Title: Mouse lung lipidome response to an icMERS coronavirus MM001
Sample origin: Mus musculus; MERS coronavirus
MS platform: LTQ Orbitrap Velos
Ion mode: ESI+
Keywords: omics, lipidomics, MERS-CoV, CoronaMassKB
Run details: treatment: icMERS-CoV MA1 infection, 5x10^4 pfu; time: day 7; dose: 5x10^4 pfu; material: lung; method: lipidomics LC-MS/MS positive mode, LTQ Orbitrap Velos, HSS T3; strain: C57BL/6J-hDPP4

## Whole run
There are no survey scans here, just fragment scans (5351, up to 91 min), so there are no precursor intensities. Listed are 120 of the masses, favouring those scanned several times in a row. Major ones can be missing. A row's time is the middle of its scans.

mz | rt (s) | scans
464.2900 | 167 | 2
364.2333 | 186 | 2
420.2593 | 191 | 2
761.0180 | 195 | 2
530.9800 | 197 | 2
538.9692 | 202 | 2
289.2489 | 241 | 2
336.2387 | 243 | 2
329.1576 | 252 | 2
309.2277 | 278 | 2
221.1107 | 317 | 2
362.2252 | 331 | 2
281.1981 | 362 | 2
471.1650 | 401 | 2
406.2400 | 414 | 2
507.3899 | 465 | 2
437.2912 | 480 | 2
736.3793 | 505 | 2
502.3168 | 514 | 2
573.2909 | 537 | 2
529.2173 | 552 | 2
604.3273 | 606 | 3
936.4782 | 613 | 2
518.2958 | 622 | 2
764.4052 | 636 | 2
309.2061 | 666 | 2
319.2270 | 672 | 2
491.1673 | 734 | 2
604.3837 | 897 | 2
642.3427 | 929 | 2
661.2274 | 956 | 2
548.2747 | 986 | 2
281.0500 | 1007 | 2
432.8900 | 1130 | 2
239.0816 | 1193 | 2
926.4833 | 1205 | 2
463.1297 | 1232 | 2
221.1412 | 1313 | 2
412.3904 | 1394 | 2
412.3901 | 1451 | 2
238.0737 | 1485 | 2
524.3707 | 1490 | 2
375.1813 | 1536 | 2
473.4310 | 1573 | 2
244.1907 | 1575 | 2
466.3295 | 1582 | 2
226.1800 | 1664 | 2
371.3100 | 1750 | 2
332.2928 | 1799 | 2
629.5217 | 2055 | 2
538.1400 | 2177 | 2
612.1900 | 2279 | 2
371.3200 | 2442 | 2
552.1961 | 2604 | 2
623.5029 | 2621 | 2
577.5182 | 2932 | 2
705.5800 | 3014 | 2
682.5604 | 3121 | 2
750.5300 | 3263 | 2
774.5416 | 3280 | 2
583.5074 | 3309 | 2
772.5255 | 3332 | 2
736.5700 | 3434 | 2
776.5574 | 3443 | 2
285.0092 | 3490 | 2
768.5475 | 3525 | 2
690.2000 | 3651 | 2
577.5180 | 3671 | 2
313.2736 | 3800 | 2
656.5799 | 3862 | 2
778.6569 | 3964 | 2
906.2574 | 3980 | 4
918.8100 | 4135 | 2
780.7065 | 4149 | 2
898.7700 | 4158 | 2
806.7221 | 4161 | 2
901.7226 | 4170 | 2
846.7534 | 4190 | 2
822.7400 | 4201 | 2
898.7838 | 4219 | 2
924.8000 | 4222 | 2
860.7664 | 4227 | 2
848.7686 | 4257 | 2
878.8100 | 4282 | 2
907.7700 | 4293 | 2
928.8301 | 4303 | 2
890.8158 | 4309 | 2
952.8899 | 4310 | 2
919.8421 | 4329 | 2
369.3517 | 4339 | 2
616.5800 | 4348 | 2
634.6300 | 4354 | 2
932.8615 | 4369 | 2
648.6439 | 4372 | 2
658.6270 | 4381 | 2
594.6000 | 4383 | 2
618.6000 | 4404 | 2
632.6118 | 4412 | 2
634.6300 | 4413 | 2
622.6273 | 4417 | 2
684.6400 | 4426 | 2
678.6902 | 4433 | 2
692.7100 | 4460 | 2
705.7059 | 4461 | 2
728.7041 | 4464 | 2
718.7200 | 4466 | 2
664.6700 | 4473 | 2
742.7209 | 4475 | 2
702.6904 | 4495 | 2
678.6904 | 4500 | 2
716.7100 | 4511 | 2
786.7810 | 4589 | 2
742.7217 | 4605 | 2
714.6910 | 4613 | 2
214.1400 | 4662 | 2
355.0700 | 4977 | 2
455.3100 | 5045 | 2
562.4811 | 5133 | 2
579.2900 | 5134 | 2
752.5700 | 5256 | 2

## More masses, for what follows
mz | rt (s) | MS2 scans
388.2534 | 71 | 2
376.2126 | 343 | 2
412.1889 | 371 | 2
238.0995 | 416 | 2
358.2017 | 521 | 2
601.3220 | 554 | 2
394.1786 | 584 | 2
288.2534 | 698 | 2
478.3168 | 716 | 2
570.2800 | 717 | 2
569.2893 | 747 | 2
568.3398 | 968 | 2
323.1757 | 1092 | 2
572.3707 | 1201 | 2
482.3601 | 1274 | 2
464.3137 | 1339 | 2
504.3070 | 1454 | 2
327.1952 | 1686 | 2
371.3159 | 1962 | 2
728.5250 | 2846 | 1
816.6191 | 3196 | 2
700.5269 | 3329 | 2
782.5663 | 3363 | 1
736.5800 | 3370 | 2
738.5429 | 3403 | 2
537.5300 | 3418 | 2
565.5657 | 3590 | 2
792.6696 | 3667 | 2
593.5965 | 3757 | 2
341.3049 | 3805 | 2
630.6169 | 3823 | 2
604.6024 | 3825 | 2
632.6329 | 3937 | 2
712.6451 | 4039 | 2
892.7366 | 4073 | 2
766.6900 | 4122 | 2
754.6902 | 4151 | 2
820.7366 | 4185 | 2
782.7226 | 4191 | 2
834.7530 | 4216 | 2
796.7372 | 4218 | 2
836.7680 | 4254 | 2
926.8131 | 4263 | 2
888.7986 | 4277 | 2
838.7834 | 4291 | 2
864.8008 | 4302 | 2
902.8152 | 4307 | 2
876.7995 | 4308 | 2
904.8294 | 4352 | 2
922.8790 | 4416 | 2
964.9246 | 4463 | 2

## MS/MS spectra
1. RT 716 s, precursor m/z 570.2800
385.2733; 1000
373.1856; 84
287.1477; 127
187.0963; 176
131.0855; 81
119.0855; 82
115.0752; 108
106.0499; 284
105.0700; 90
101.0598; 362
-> Level 3: C28H44NO9P | [M+H]+ | LPS 22:6 or isomer. Class: lysophosphatidylserine.
Annotated peaks:
- m/z 105.0700 C8H9+
- m/z 106.0499 C3H8NO3+
- m/z 119.0855 C9H11+
- m/z 131.0855 C10H11+

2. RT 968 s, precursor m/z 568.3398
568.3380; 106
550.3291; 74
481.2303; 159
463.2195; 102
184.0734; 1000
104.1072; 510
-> Fragments are those of a lysophosphatidylcholine. Mass fits LPC 22:6, C30H50NO7P, as [M+H]+.
Annotated peaks:
- m/z 104.1072 C5H14NO+
- m/z 184.0734 C5H15NO4P+
- m/z 550.3291 C30H49NO6P+ (H2O lost)
- m/z 568.3380 C30H51NO7P+ (precursor)

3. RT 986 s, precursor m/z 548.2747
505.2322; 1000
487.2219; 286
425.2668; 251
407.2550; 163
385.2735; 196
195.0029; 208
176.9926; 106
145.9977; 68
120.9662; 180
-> Probably LPE 22:6, C27H44NO7P, as [M+Na]+. (p = 0.76).
Annotated peaks:
- m/z 145.9977 C2H6NNaO3P+
- m/z 176.9926 C3H7NaO5P+
- m/z 195.0029 C3H9NaO6P+
- m/z 407.2550 C25H36NaO3+ (C2H8NO4P lost)
- m/z 487.2219 C25H37NaO6P+ (C2H7NO lost)
- m/z 505.2322 C25H39NaO7P+ (C2H5N lost)

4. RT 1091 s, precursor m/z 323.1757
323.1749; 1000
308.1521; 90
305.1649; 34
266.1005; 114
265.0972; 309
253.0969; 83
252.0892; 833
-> Tentatively 1-(methylamino)-4-(pentylamino)anthracene-9,10-dione, CCCCCNc1ccc(NC)c2c1C(=O)c1ccccc1C2=O or a related isomer (C20H22N2O2, [M+H]+). (p = 0.52). Likely class: Anthracenes.
Annotated peaks:
- m/z 252.0892 C15H12N2O2+•
- m/z 253.0969 C15H13N2O2+ (C5H10 lost)
- m/z 265.0972 C16H13N2O2+ (C4H10 lost)
- m/z 305.1649 C20H21N2O+ (H2O lost)
- m/z 308.1521 C19H20N2O2+•
- m/z 323.1749 C20H23N2O2+ (precursor)
Chance of each structure for C20H22N2O2 [M+H]+:
- 1-(methylamino)-4-(pentylamino)anthracene-9,10-dione, CCCCCNc1ccc(NC)c2c1C(=O)c1ccccc1C2=O 0.13
- something else 0.87

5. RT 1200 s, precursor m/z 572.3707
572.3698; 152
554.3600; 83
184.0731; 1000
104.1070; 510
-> Level 3: LPC 22:4 | C30H54NO7P | [M+H]+.
Annotated peaks:
- m/z 104.1070 C5H14NO+
- m/z 184.0731 C5H15NO4P+
- m/z 554.3600 C30H53NO6P+ (H2O lost)
- m/z 572.3698 C30H55NO7P+ (precursor)

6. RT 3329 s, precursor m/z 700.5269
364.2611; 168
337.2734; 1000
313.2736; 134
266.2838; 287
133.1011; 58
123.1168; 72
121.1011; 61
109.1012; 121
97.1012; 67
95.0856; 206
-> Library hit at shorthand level: PE O-34:3 | C39H74NO7P | [M+H]+. Only the total of carbons and double bonds is known. Compound class: ether phosphatidylethanolamine.
Annotated peaks:
- m/z 95.0856 C7H11+
- m/z 97.1012 C7H13+
- m/z 109.1012 C8H13+
- m/z 121.1011 C9H13+
- m/z 123.1168 C9H15+
- m/z 133.1011 C10H13+
- m/z 266.2838 C18H36N+
- m/z 313.2736 C19H37O3+
- m/z 337.2734 C21H37O3+

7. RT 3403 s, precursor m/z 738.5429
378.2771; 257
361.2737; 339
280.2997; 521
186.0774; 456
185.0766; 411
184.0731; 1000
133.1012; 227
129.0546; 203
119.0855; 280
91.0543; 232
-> Lipid: PC O-34:5 (C42H76NO7P, [M+H]+).
Annotated peaks:
- m/z 91.0543 C7H7+
- m/z 119.0855 C9H11+
- m/z 129.0546 C6H9O3+
- m/z 133.1012 C10H13+
- m/z 184.0731 C5H15NO4P+
- m/z 280.2997 C19H38N+
- m/z 361.2737 C23H37O3+

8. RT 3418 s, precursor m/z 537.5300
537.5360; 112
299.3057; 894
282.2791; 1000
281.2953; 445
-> Likely N-[2-(hexadecanoylamino)ethyl]hexadecanamide, CCCCCCCCCCCCCCCC(=O)NCCNC(=O)CCCCCCCCCCCCCCC or a close isomer (C34H68N2O2, [M+H]+). (p = 0.72). Likely class: Fatty Acyls.
Annotated peaks:
- m/z 281.2953 C18H37N2+
- m/z 282.2791 C18H36NO+
- m/z 299.3057 C18H39N2O+
- m/z 537.5360 C34H69N2O2+ (precursor)

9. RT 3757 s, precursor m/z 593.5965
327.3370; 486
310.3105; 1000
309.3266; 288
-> Likely CCCCCCCCCCCCCCCCCC(=O)NCCNC(=O)CCCCCCCCCCCCCCCCC or a close isomer (C38H76N2O2, [M+H]+). (p = 0.75). Likely class: Fatty Acyls.
Annotated peaks:
- m/z 309.3266 C20H41N2+
- m/z 310.3105 C20H40NO+
- m/z 327.3370 C20H43N2O+

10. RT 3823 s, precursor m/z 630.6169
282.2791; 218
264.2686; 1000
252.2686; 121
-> Cer 18:1;O2/24:1, C42H81NO3, [M+H-H2O]+; ceramide by its class-specific fragments.
Annotated peaks:
- m/z 252.2686 C17H34N+
- m/z 264.2686 C18H34N+
- m/z 282.2791 C18H36NO+

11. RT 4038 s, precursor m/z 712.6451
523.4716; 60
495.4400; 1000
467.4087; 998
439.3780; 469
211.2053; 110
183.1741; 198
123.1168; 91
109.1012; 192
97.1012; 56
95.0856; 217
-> triacylglycerol; TG 40:0; C43H82O6; [M+NH4]+.
Annotated peaks:
- m/z 95.0856 C7H11+
- m/z 97.1012 C7H13+
- m/z 109.1012 C8H13+
- m/z 123.1168 C9H15+
- m/z 183.1741 C12H23O+
- m/z 211.2053 C14H27O+
- m/z 439.3780 C27H51O4+
- m/z 467.4087 C29H55O4+
- m/z 495.4400 C31H59O4+
- m/z 523.4716 C33H63O4+ (C10H23NO2 lost)

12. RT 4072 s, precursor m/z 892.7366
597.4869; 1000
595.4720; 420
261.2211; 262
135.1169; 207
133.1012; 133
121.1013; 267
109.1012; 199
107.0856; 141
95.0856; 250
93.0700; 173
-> [M+NH4]+ of TG 54:8, C57H94O6 (rule-based lipid annotation). Only the total of carbons and double bonds is known.
Annotated peaks:
- m/z 93.0700 C7H9+
- m/z 95.0856 C7H11+
- m/z 107.0856 C8H11+
- m/z 109.1012 C8H13+
- m/z 121.1013 C9H13+
- m/z 133.1012 C10H13+
- m/z 135.1169 C10H15+
- m/z 261.2211 C18H29O+
- m/z 595.4720 C39H63O4+
- m/z 597.4869 C39H65O4+

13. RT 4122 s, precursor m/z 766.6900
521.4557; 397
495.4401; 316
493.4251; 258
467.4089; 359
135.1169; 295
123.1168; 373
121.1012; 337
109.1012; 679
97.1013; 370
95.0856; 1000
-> [M+NH4]+ of TG 44:1, C47H88O6 (rule-based lipid annotation).
Annotated peaks:
- m/z 95.0856 C7H11+
- m/z 97.1013 C7H13+
- m/z 109.1012 C8H13+
- m/z 121.1012 C9H13+
- m/z 123.1168 C9H15+
- m/z 135.1169 C10H15+
- m/z 467.4089 C29H55O4+
- m/z 493.4251 C31H57O4+
- m/z 495.4401 C31H59O4+
- m/z 521.4557 C33H61O4+

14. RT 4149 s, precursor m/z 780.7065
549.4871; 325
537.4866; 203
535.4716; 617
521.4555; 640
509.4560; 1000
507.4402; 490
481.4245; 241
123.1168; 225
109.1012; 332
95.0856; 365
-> triacylglycerol; TG 45:1; C48H90O6; [M+NH4]+.
Annotated peaks:
- m/z 95.0856 C7H11+
- m/z 109.1012 C8H13+
- m/z 123.1168 C9H15+
- m/z 481.4245 C30H57O4+
- m/z 507.4402 C32H59O4+
- m/z 509.4560 C32H61O4+
- m/z 521.4555 C33H61O4+
- m/z 535.4716 C34H63O4+
- m/z 537.4866 C34H65O4+
- m/z 549.4871 C35H65O4+

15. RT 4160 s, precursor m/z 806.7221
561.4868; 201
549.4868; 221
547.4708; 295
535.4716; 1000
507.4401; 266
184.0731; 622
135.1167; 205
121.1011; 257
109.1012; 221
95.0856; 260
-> Level 3: TG 47:2 | C50H92O6 | [M+NH4]+.
Annotated peaks:
- m/z 95.0856 C7H11+
- m/z 109.1012 C8H13+
- m/z 121.1011 C9H13+
- m/z 135.1167 C10H15+
- m/z 507.4401 C32H59O4+
- m/z 535.4716 C34H63O4+
- m/z 547.4708 C35H63O4+
- m/z 549.4868 C35H65O4+
- m/z 561.4868 C36H65O4+

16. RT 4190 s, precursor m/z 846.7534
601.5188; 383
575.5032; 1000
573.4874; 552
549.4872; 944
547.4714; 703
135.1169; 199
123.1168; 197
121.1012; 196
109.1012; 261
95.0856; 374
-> triacylglycerol; TG 50:3; C53H96O6; [M+NH4]+.
Annotated peaks:
- m/z 95.0856 C7H11+
- m/z 109.1012 C8H13+
- m/z 121.1012 C9H13+
- m/z 123.1168 C9H15+
- m/z 135.1169 C10H15+
- m/z 547.4714 C35H63O4+
- m/z 549.4872 C35H65O4+
- m/z 573.4874 C37H65O4+
- m/z 575.5032 C37H67O4+
- m/z 601.5188 C39H69O4+

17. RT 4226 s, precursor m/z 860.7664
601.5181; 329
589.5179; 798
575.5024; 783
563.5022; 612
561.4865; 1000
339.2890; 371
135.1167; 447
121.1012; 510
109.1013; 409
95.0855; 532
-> Lipid: TG 51:3 (C54H98O6, [M+NH4]+).
Annotated peaks:
- m/z 95.0855 C7H11+
- m/z 109.1013 C8H13+
- m/z 121.1012 C9H13+
- m/z 135.1167 C10H15+
- m/z 339.2890 C21H39O3+
- m/z 561.4865 C36H65O4+
- m/z 563.5022 C36H67O4+
- m/z 575.5024 C37H67O4+
- m/z 589.5179 C38H69O4+
- m/z 601.5181 C39H69O4+

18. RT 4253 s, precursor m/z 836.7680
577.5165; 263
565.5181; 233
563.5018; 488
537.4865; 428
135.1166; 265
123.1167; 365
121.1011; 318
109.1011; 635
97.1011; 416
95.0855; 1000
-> Level 3: TG 49:1 | C52H98O6 | [M+NH4]+.
Annotated peaks:
- m/z 95.0855 C7H11+
- m/z 97.1011 C7H13+
- m/z 109.1011 C8H13+
- m/z 121.1011 C9H13+
- m/z 123.1167 C9H15+
- m/z 135.1166 C10H15+
- m/z 537.4865 C34H65O4+
- m/z 563.5018 C36H67O4+
- m/z 565.5181 C36H69O4+
- m/z 577.5165 C37H69O4+

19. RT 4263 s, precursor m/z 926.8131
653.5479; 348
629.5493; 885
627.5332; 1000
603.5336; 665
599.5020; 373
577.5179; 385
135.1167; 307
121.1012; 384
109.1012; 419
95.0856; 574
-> Lipid: TG 56:5 (C59H104O6, [M+NH4]+).
Annotated peaks:
- m/z 95.0856 C7H11+
- m/z 109.1012 C8H13+
- m/z 121.1012 C9H13+
- m/z 135.1167 C10H15+
- m/z 577.5179 C37H69O4+
- m/z 599.5020 C39H67O4+
- m/z 603.5336 C39H71O4+
- m/z 627.5332 C41H71O4+
- m/z 629.5493 C41H73O4+
- m/z 653.5479 C43H73O4+

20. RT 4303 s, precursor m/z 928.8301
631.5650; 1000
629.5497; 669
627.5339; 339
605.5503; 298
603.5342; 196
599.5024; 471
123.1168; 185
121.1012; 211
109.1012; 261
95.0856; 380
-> Lipid: TG 56:4 (C59H106O6, [M+NH4]+).
Annotated peaks:
- m/z 95.0856 C7H11+
- m/z 109.1012 C8H13+
- m/z 121.1012 C9H13+
- m/z 123.1168 C9H15+
- m/z 599.5024 C39H67O4+
- m/z 603.5342 C39H71O4+
- m/z 605.5503 C39H73O4+
- m/z 627.5339 C41H71O4+
- m/z 629.5497 C41H73O4+
- m/z 631.5650 C41H75O4+

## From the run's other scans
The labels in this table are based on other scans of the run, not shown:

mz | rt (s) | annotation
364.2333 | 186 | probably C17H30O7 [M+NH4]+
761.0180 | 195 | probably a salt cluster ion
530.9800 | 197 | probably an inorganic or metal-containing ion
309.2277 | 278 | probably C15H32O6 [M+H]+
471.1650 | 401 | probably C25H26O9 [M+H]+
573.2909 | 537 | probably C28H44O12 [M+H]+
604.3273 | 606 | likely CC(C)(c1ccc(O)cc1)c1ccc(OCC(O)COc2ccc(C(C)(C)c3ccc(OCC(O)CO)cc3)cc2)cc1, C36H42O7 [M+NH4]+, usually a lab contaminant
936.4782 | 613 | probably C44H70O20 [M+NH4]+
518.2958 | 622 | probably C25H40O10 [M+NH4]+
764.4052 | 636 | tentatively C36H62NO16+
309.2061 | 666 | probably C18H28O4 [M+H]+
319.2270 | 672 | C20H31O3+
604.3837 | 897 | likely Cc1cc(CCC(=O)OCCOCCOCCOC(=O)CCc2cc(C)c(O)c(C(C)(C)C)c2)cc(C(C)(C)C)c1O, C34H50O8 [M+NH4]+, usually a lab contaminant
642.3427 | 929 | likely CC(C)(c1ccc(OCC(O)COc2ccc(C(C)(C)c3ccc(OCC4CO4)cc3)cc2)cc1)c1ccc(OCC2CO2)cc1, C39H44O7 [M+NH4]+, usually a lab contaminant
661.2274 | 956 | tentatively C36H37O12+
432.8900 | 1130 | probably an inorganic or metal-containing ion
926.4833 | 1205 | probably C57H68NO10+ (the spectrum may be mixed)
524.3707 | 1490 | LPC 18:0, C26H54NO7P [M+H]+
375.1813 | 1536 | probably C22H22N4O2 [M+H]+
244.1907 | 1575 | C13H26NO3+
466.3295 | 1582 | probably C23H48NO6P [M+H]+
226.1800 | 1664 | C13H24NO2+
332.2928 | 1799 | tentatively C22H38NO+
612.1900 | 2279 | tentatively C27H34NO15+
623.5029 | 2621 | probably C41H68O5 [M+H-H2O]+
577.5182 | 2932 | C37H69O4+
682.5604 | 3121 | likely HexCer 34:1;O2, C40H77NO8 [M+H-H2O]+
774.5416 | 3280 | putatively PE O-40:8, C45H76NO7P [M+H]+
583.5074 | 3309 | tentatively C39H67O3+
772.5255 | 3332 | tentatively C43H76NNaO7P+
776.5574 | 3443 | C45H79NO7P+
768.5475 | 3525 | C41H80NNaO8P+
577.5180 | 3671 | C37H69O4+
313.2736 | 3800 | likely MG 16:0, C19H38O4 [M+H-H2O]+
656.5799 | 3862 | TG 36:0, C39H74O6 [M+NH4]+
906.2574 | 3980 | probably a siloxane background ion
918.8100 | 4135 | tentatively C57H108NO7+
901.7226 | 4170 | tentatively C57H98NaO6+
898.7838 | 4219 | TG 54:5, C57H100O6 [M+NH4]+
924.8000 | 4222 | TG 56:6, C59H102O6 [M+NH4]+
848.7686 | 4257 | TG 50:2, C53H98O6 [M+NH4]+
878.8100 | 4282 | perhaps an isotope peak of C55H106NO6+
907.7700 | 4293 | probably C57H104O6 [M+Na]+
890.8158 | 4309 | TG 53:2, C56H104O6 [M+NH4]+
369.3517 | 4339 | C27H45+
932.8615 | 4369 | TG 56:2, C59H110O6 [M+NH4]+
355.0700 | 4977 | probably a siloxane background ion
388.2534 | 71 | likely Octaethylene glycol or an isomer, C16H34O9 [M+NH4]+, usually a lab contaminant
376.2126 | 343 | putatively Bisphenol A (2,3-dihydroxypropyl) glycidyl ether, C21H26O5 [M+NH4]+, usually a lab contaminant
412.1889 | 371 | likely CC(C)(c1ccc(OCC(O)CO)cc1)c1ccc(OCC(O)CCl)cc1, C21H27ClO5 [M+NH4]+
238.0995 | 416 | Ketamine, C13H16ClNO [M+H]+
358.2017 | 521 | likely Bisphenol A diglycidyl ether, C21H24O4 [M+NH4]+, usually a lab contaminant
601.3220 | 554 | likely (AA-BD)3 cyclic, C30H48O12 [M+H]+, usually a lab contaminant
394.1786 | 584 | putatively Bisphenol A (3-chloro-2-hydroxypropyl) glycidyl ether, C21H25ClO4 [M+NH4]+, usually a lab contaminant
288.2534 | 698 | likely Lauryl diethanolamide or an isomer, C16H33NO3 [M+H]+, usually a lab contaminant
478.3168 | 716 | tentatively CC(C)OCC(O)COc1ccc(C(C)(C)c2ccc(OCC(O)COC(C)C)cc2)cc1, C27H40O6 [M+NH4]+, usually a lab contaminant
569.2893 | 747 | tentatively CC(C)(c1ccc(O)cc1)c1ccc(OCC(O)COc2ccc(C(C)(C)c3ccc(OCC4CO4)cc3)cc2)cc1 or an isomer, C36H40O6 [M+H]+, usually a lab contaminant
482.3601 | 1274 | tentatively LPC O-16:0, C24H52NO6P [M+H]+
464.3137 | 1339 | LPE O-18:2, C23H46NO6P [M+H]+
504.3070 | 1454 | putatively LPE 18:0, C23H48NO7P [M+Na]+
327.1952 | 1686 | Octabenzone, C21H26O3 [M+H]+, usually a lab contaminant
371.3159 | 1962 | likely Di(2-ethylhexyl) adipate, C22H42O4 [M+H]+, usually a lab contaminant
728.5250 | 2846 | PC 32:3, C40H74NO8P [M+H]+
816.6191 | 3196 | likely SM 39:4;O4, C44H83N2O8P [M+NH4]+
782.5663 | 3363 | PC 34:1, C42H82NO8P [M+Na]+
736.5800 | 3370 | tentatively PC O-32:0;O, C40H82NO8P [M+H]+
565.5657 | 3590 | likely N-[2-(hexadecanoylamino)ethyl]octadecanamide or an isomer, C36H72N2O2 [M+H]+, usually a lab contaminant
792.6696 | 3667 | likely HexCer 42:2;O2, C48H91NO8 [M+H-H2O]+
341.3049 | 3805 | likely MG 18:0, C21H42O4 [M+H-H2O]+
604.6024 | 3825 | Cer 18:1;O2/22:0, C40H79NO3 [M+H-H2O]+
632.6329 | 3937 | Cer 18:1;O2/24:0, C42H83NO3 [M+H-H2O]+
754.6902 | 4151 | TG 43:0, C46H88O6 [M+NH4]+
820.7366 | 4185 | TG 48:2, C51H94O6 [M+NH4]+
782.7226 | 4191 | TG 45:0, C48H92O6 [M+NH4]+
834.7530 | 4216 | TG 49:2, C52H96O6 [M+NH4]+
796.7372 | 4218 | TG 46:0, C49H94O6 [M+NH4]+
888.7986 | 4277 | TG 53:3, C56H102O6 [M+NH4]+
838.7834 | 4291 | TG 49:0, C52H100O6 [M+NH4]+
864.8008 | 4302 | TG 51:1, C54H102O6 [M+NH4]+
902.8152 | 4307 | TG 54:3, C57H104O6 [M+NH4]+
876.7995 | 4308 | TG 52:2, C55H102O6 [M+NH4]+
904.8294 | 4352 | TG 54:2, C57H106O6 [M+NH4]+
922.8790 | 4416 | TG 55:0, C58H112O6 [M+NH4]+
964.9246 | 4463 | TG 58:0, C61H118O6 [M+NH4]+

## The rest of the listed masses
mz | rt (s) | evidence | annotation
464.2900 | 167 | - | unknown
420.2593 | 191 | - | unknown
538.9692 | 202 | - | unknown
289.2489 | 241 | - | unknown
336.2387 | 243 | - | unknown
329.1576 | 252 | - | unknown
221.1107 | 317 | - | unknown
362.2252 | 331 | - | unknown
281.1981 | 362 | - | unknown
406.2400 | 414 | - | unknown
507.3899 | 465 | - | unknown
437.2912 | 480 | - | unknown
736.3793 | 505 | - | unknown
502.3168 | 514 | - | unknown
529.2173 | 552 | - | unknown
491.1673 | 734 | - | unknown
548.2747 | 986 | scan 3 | likely LPE 22:6, C27H44NO7P [M+Na]+
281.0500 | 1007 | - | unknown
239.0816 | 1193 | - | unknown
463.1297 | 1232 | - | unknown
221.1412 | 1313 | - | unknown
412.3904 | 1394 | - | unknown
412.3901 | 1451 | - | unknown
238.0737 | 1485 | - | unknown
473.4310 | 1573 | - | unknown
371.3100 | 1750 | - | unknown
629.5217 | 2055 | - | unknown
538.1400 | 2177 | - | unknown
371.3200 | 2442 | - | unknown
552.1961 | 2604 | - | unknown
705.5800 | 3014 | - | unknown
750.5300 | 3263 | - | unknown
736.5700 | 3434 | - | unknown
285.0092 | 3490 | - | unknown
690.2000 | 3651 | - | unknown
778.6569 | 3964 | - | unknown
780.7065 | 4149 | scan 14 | TG 45:1, C48H90O6 [M+NH4]+
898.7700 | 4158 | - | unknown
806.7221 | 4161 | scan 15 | TG 47:2, C50H92O6 [M+NH4]+
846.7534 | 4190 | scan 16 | TG 50:3, C53H96O6 [M+NH4]+
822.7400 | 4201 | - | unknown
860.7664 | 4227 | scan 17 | TG 51:3, C54H98O6 [M+NH4]+
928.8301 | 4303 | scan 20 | TG 56:4, C59H106O6 [M+NH4]+
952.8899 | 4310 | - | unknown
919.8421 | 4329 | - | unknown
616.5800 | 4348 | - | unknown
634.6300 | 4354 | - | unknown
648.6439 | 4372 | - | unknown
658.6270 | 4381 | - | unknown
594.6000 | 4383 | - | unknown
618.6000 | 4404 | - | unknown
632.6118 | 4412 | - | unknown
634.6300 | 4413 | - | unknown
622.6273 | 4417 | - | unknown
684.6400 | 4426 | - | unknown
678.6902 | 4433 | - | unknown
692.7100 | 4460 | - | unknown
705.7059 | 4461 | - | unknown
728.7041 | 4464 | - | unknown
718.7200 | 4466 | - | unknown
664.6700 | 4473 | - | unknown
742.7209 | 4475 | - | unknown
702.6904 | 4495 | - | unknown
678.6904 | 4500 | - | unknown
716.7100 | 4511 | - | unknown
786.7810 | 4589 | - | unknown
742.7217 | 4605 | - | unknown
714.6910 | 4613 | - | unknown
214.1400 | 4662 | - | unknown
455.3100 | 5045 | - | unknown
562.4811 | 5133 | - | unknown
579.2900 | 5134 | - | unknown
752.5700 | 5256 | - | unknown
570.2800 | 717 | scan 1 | tentatively LPS 22:6 or an isomer, C28H44NO9P [M+H]+
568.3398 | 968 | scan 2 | LPC 22:6, C30H50NO7P [M+H]+
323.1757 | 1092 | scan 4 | tentatively 1-(methylamino)-4-(pentylamino)anthracene-9,10-dione or an isomer, C20H22N2O2 [M+H]+
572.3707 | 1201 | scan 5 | LPC 22:4, C30H54NO7P [M+H]+
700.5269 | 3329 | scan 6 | putatively PE O-34:3, C39H74NO7P [M+H]+
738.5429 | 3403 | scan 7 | PC O-34:5, C42H76NO7P [M+H]+
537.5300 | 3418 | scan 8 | likely N-[2-(hexadecanoylamino)ethyl]hexadecanamide or an isomer, C34H68N2O2 [M+H]+, usually a lab contaminant
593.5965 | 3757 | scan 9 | likely CCCCCCCCCCCCCCCCCC(=O)NCCNC(=O)CCCCCCCCCCCCCCCCC or an isomer, C38H76N2O2 [M+H]+, usually a lab contaminant
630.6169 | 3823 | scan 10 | Cer 18:1;O2/24:1, C42H81NO3 [M+H-H2O]+
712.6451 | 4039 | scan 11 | TG 40:0, C43H82O6 [M+NH4]+
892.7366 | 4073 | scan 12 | TG 54:8, C57H94O6 [M+NH4]+
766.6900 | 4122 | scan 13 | TG 44:1, C47H88O6 [M+NH4]+
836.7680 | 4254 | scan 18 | TG 49:1, C52H98O6 [M+NH4]+
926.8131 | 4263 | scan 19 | TG 56:5, C59H104O6 [M+NH4]+

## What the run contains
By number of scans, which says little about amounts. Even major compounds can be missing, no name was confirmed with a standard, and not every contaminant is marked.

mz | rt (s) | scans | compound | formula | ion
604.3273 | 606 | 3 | likely CC(C)(c1ccc(O)cc1)c1ccc(OCC(O)COc2ccc(C(C)(C)c3ccc(OCC(O)CO)cc3)cc2)cc1, usually a lab contaminant | C36H42O7 | [M+NH4]+
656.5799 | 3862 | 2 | TG 36:0 | C39H74O6 | [M+NH4]+
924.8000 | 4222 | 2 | TG 56:6 | C59H102O6 | [M+NH4]+
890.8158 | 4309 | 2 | TG 53:2 | C56H104O6 | [M+NH4]+
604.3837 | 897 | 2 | likely Cc1cc(CCC(=O)OCCOCCOCCOC(=O)CCc2cc(C)c(O)c(C(C)(C)C)c2)cc(C(C)(C)C)c1O, usually a lab contaminant | C34H50O8 | [M+NH4]+
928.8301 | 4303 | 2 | TG 56:4 | C59H106O6 | [M+NH4]+
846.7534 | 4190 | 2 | TG 50:3 | C53H96O6 | [M+NH4]+
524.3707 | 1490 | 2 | LPC 18:0 | C26H54NO7P | [M+H]+
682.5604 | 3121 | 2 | likely HexCer 34:1;O2 | C40H77NO8 | [M+H-H2O]+
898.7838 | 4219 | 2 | TG 54:5 | C57H100O6 | [M+NH4]+
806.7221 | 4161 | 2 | TG 47:2 | C50H92O6 | [M+NH4]+
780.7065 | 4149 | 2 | TG 45:1 | C48H90O6 | [M+NH4]+
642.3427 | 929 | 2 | likely CC(C)(c1ccc(OCC(O)COc2ccc(C(C)(C)c3ccc(OCC4CO4)cc3)cc2)cc1)c1ccc(OCC2CO2)cc1, usually a lab contaminant | C39H44O7 | [M+NH4]+
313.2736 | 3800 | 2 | likely MG 16:0 | C19H38O4 | [M+H-H2O]+
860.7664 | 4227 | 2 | TG 51:3 | C54H98O6 | [M+NH4]+
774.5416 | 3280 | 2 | putatively PE O-40:8 | C45H76NO7P | [M+H]+
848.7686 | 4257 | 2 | TG 50:2 | C53H98O6 | [M+NH4]+
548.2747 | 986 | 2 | likely LPE 22:6 | C27H44NO7P | [M+Na]+
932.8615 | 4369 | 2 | TG 56:2 | C59H110O6 | [M+NH4]+
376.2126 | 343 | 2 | putatively Bisphenol A (2,3-dihydroxypropyl) glycidyl ether, usually a lab contaminant | C21H26O5 | [M+NH4]+
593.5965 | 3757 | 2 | likely CCCCCCCCCCCCCCCCCC(=O)NCCNC(=O)CCCCCCCCCCCCCCCCC or an isomer, usually a lab contaminant | C38H76N2O2 | [M+H]+
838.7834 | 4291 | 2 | TG 49:0 | C52H100O6 | [M+NH4]+
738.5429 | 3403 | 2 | PC O-34:5 | C42H76NO7P | [M+H]+
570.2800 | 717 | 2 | tentatively LPS 22:6 or an isomer | C28H44NO9P | [M+H]+
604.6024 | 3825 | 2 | Cer 18:1;O2/22:0 | C40H79NO3 | [M+H-H2O]+
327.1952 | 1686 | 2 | Octabenzone, usually a lab contaminant | C21H26O3 | [M+H]+
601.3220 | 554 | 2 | likely (AA-BD)3 cyclic, usually a lab contaminant | C30H48O12 | [M+H]+
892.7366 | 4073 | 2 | TG 54:8 | C57H94O6 | [M+NH4]+
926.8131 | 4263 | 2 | TG 56:5 | C59H104O6 | [M+NH4]+
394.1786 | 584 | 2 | putatively Bisphenol A (3-chloro-2-hydroxypropyl) glycidyl ether, usually a lab contaminant | C21H25ClO4 | [M+NH4]+
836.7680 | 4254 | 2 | TG 49:1 | C52H98O6 | [M+NH4]+
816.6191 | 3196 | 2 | likely SM 39:4;O4 | C44H83N2O8P | [M+NH4]+
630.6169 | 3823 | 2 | Cer 18:1;O2/24:1 | C42H81NO3 | [M+H-H2O]+
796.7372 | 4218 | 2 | TG 46:0 | C49H94O6 | [M+NH4]+
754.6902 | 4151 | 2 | TG 43:0 | C46H88O6 | [M+NH4]+
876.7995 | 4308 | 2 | TG 52:2 | C55H102O6 | [M+NH4]+
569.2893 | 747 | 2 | tentatively CC(C)(c1ccc(O)cc1)c1ccc(OCC(O)COc2ccc(C(C)(C)c3ccc(OCC4CO4)cc3)cc2)cc1 or an isomer, usually a lab contaminant | C36H40O6 | [M+H]+
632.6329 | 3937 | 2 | Cer 18:1;O2/24:0 | C42H83NO3 | [M+H-H2O]+
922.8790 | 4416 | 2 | TG 55:0 | C58H112O6 | [M+NH4]+
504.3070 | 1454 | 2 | putatively LPE 18:0 | C23H48NO7P | [M+Na]+
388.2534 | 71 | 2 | likely Octaethylene glycol or an isomer, usually a lab contaminant | C16H34O9 | [M+NH4]+
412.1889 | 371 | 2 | likely CC(C)(c1ccc(OCC(O)CO)cc1)c1ccc(OCC(O)CCl)cc1 | C21H27ClO5 | [M+NH4]+
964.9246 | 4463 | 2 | TG 58:0 | C61H118O6 | [M+NH4]+
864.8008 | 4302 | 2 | TG 51:1 | C54H102O6 | [M+NH4]+
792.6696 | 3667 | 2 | likely HexCer 42:2;O2 | C48H91NO8 | [M+H-H2O]+
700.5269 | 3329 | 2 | putatively PE O-34:3 | C39H74NO7P | [M+H]+
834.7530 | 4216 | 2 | TG 49:2 | C52H96O6 | [M+NH4]+
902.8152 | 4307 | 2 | TG 54:3 | C57H104O6 | [M+NH4]+
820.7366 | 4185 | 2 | TG 48:2 | C51H94O6 | [M+NH4]+
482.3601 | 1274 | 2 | tentatively LPC O-16:0 | C24H52NO6P | [M+H]+
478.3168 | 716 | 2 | tentatively CC(C)OCC(O)COc1ccc(C(C)(C)c2ccc(OCC(O)COC(C)C)cc2)cc1, usually a lab contaminant | C27H40O6 | [M+NH4]+
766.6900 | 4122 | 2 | TG 44:1 | C47H88O6 | [M+NH4]+
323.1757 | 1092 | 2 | tentatively 1-(methylamino)-4-(pentylamino)anthracene-9,10-dione or an isomer | C20H22N2O2 | [M+H]+
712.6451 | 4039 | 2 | TG 40:0 | C43H82O6 | [M+NH4]+
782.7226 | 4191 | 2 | TG 45:0 | C48H92O6 | [M+NH4]+
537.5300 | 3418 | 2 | likely N-[2-(hexadecanoylamino)ethyl]hexadecanamide or an isomer, usually a lab contaminant | C34H68N2O2 | [M+H]+
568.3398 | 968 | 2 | LPC 22:6 | C30H50NO7P | [M+H]+
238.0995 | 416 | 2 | Ketamine | C13H16ClNO | [M+H]+
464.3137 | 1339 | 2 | LPE O-18:2 | C23H46NO6P | [M+H]+
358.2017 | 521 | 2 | likely Bisphenol A diglycidyl ether, usually a lab contaminant | C21H24O4 | [M+NH4]+
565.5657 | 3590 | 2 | likely N-[2-(hexadecanoylamino)ethyl]octadecanamide or an isomer, usually a lab contaminant | C36H72N2O2 | [M+H]+
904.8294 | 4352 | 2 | TG 54:2 | C57H106O6 | [M+NH4]+
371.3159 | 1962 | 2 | likely Di(2-ethylhexyl) adipate, usually a lab contaminant | C22H42O4 | [M+H]+
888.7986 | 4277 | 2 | TG 53:3 | C56H102O6 | [M+NH4]+
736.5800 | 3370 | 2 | tentatively PC O-32:0;O | C40H82NO8P | [M+H]+
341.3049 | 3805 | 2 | likely MG 18:0 | C21H42O4 | [M+H-H2O]+
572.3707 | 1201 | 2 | LPC 22:4 | C30H54NO7P | [M+H]+
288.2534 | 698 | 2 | likely Lauryl diethanolamide or an isomer, usually a lab contaminant | C16H33NO3 | [M+H]+
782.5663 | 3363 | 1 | PC 34:1 | C42H82NO8P | [M+Na]+
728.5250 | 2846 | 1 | PC 32:3 | C40H74NO8P | [M+H]+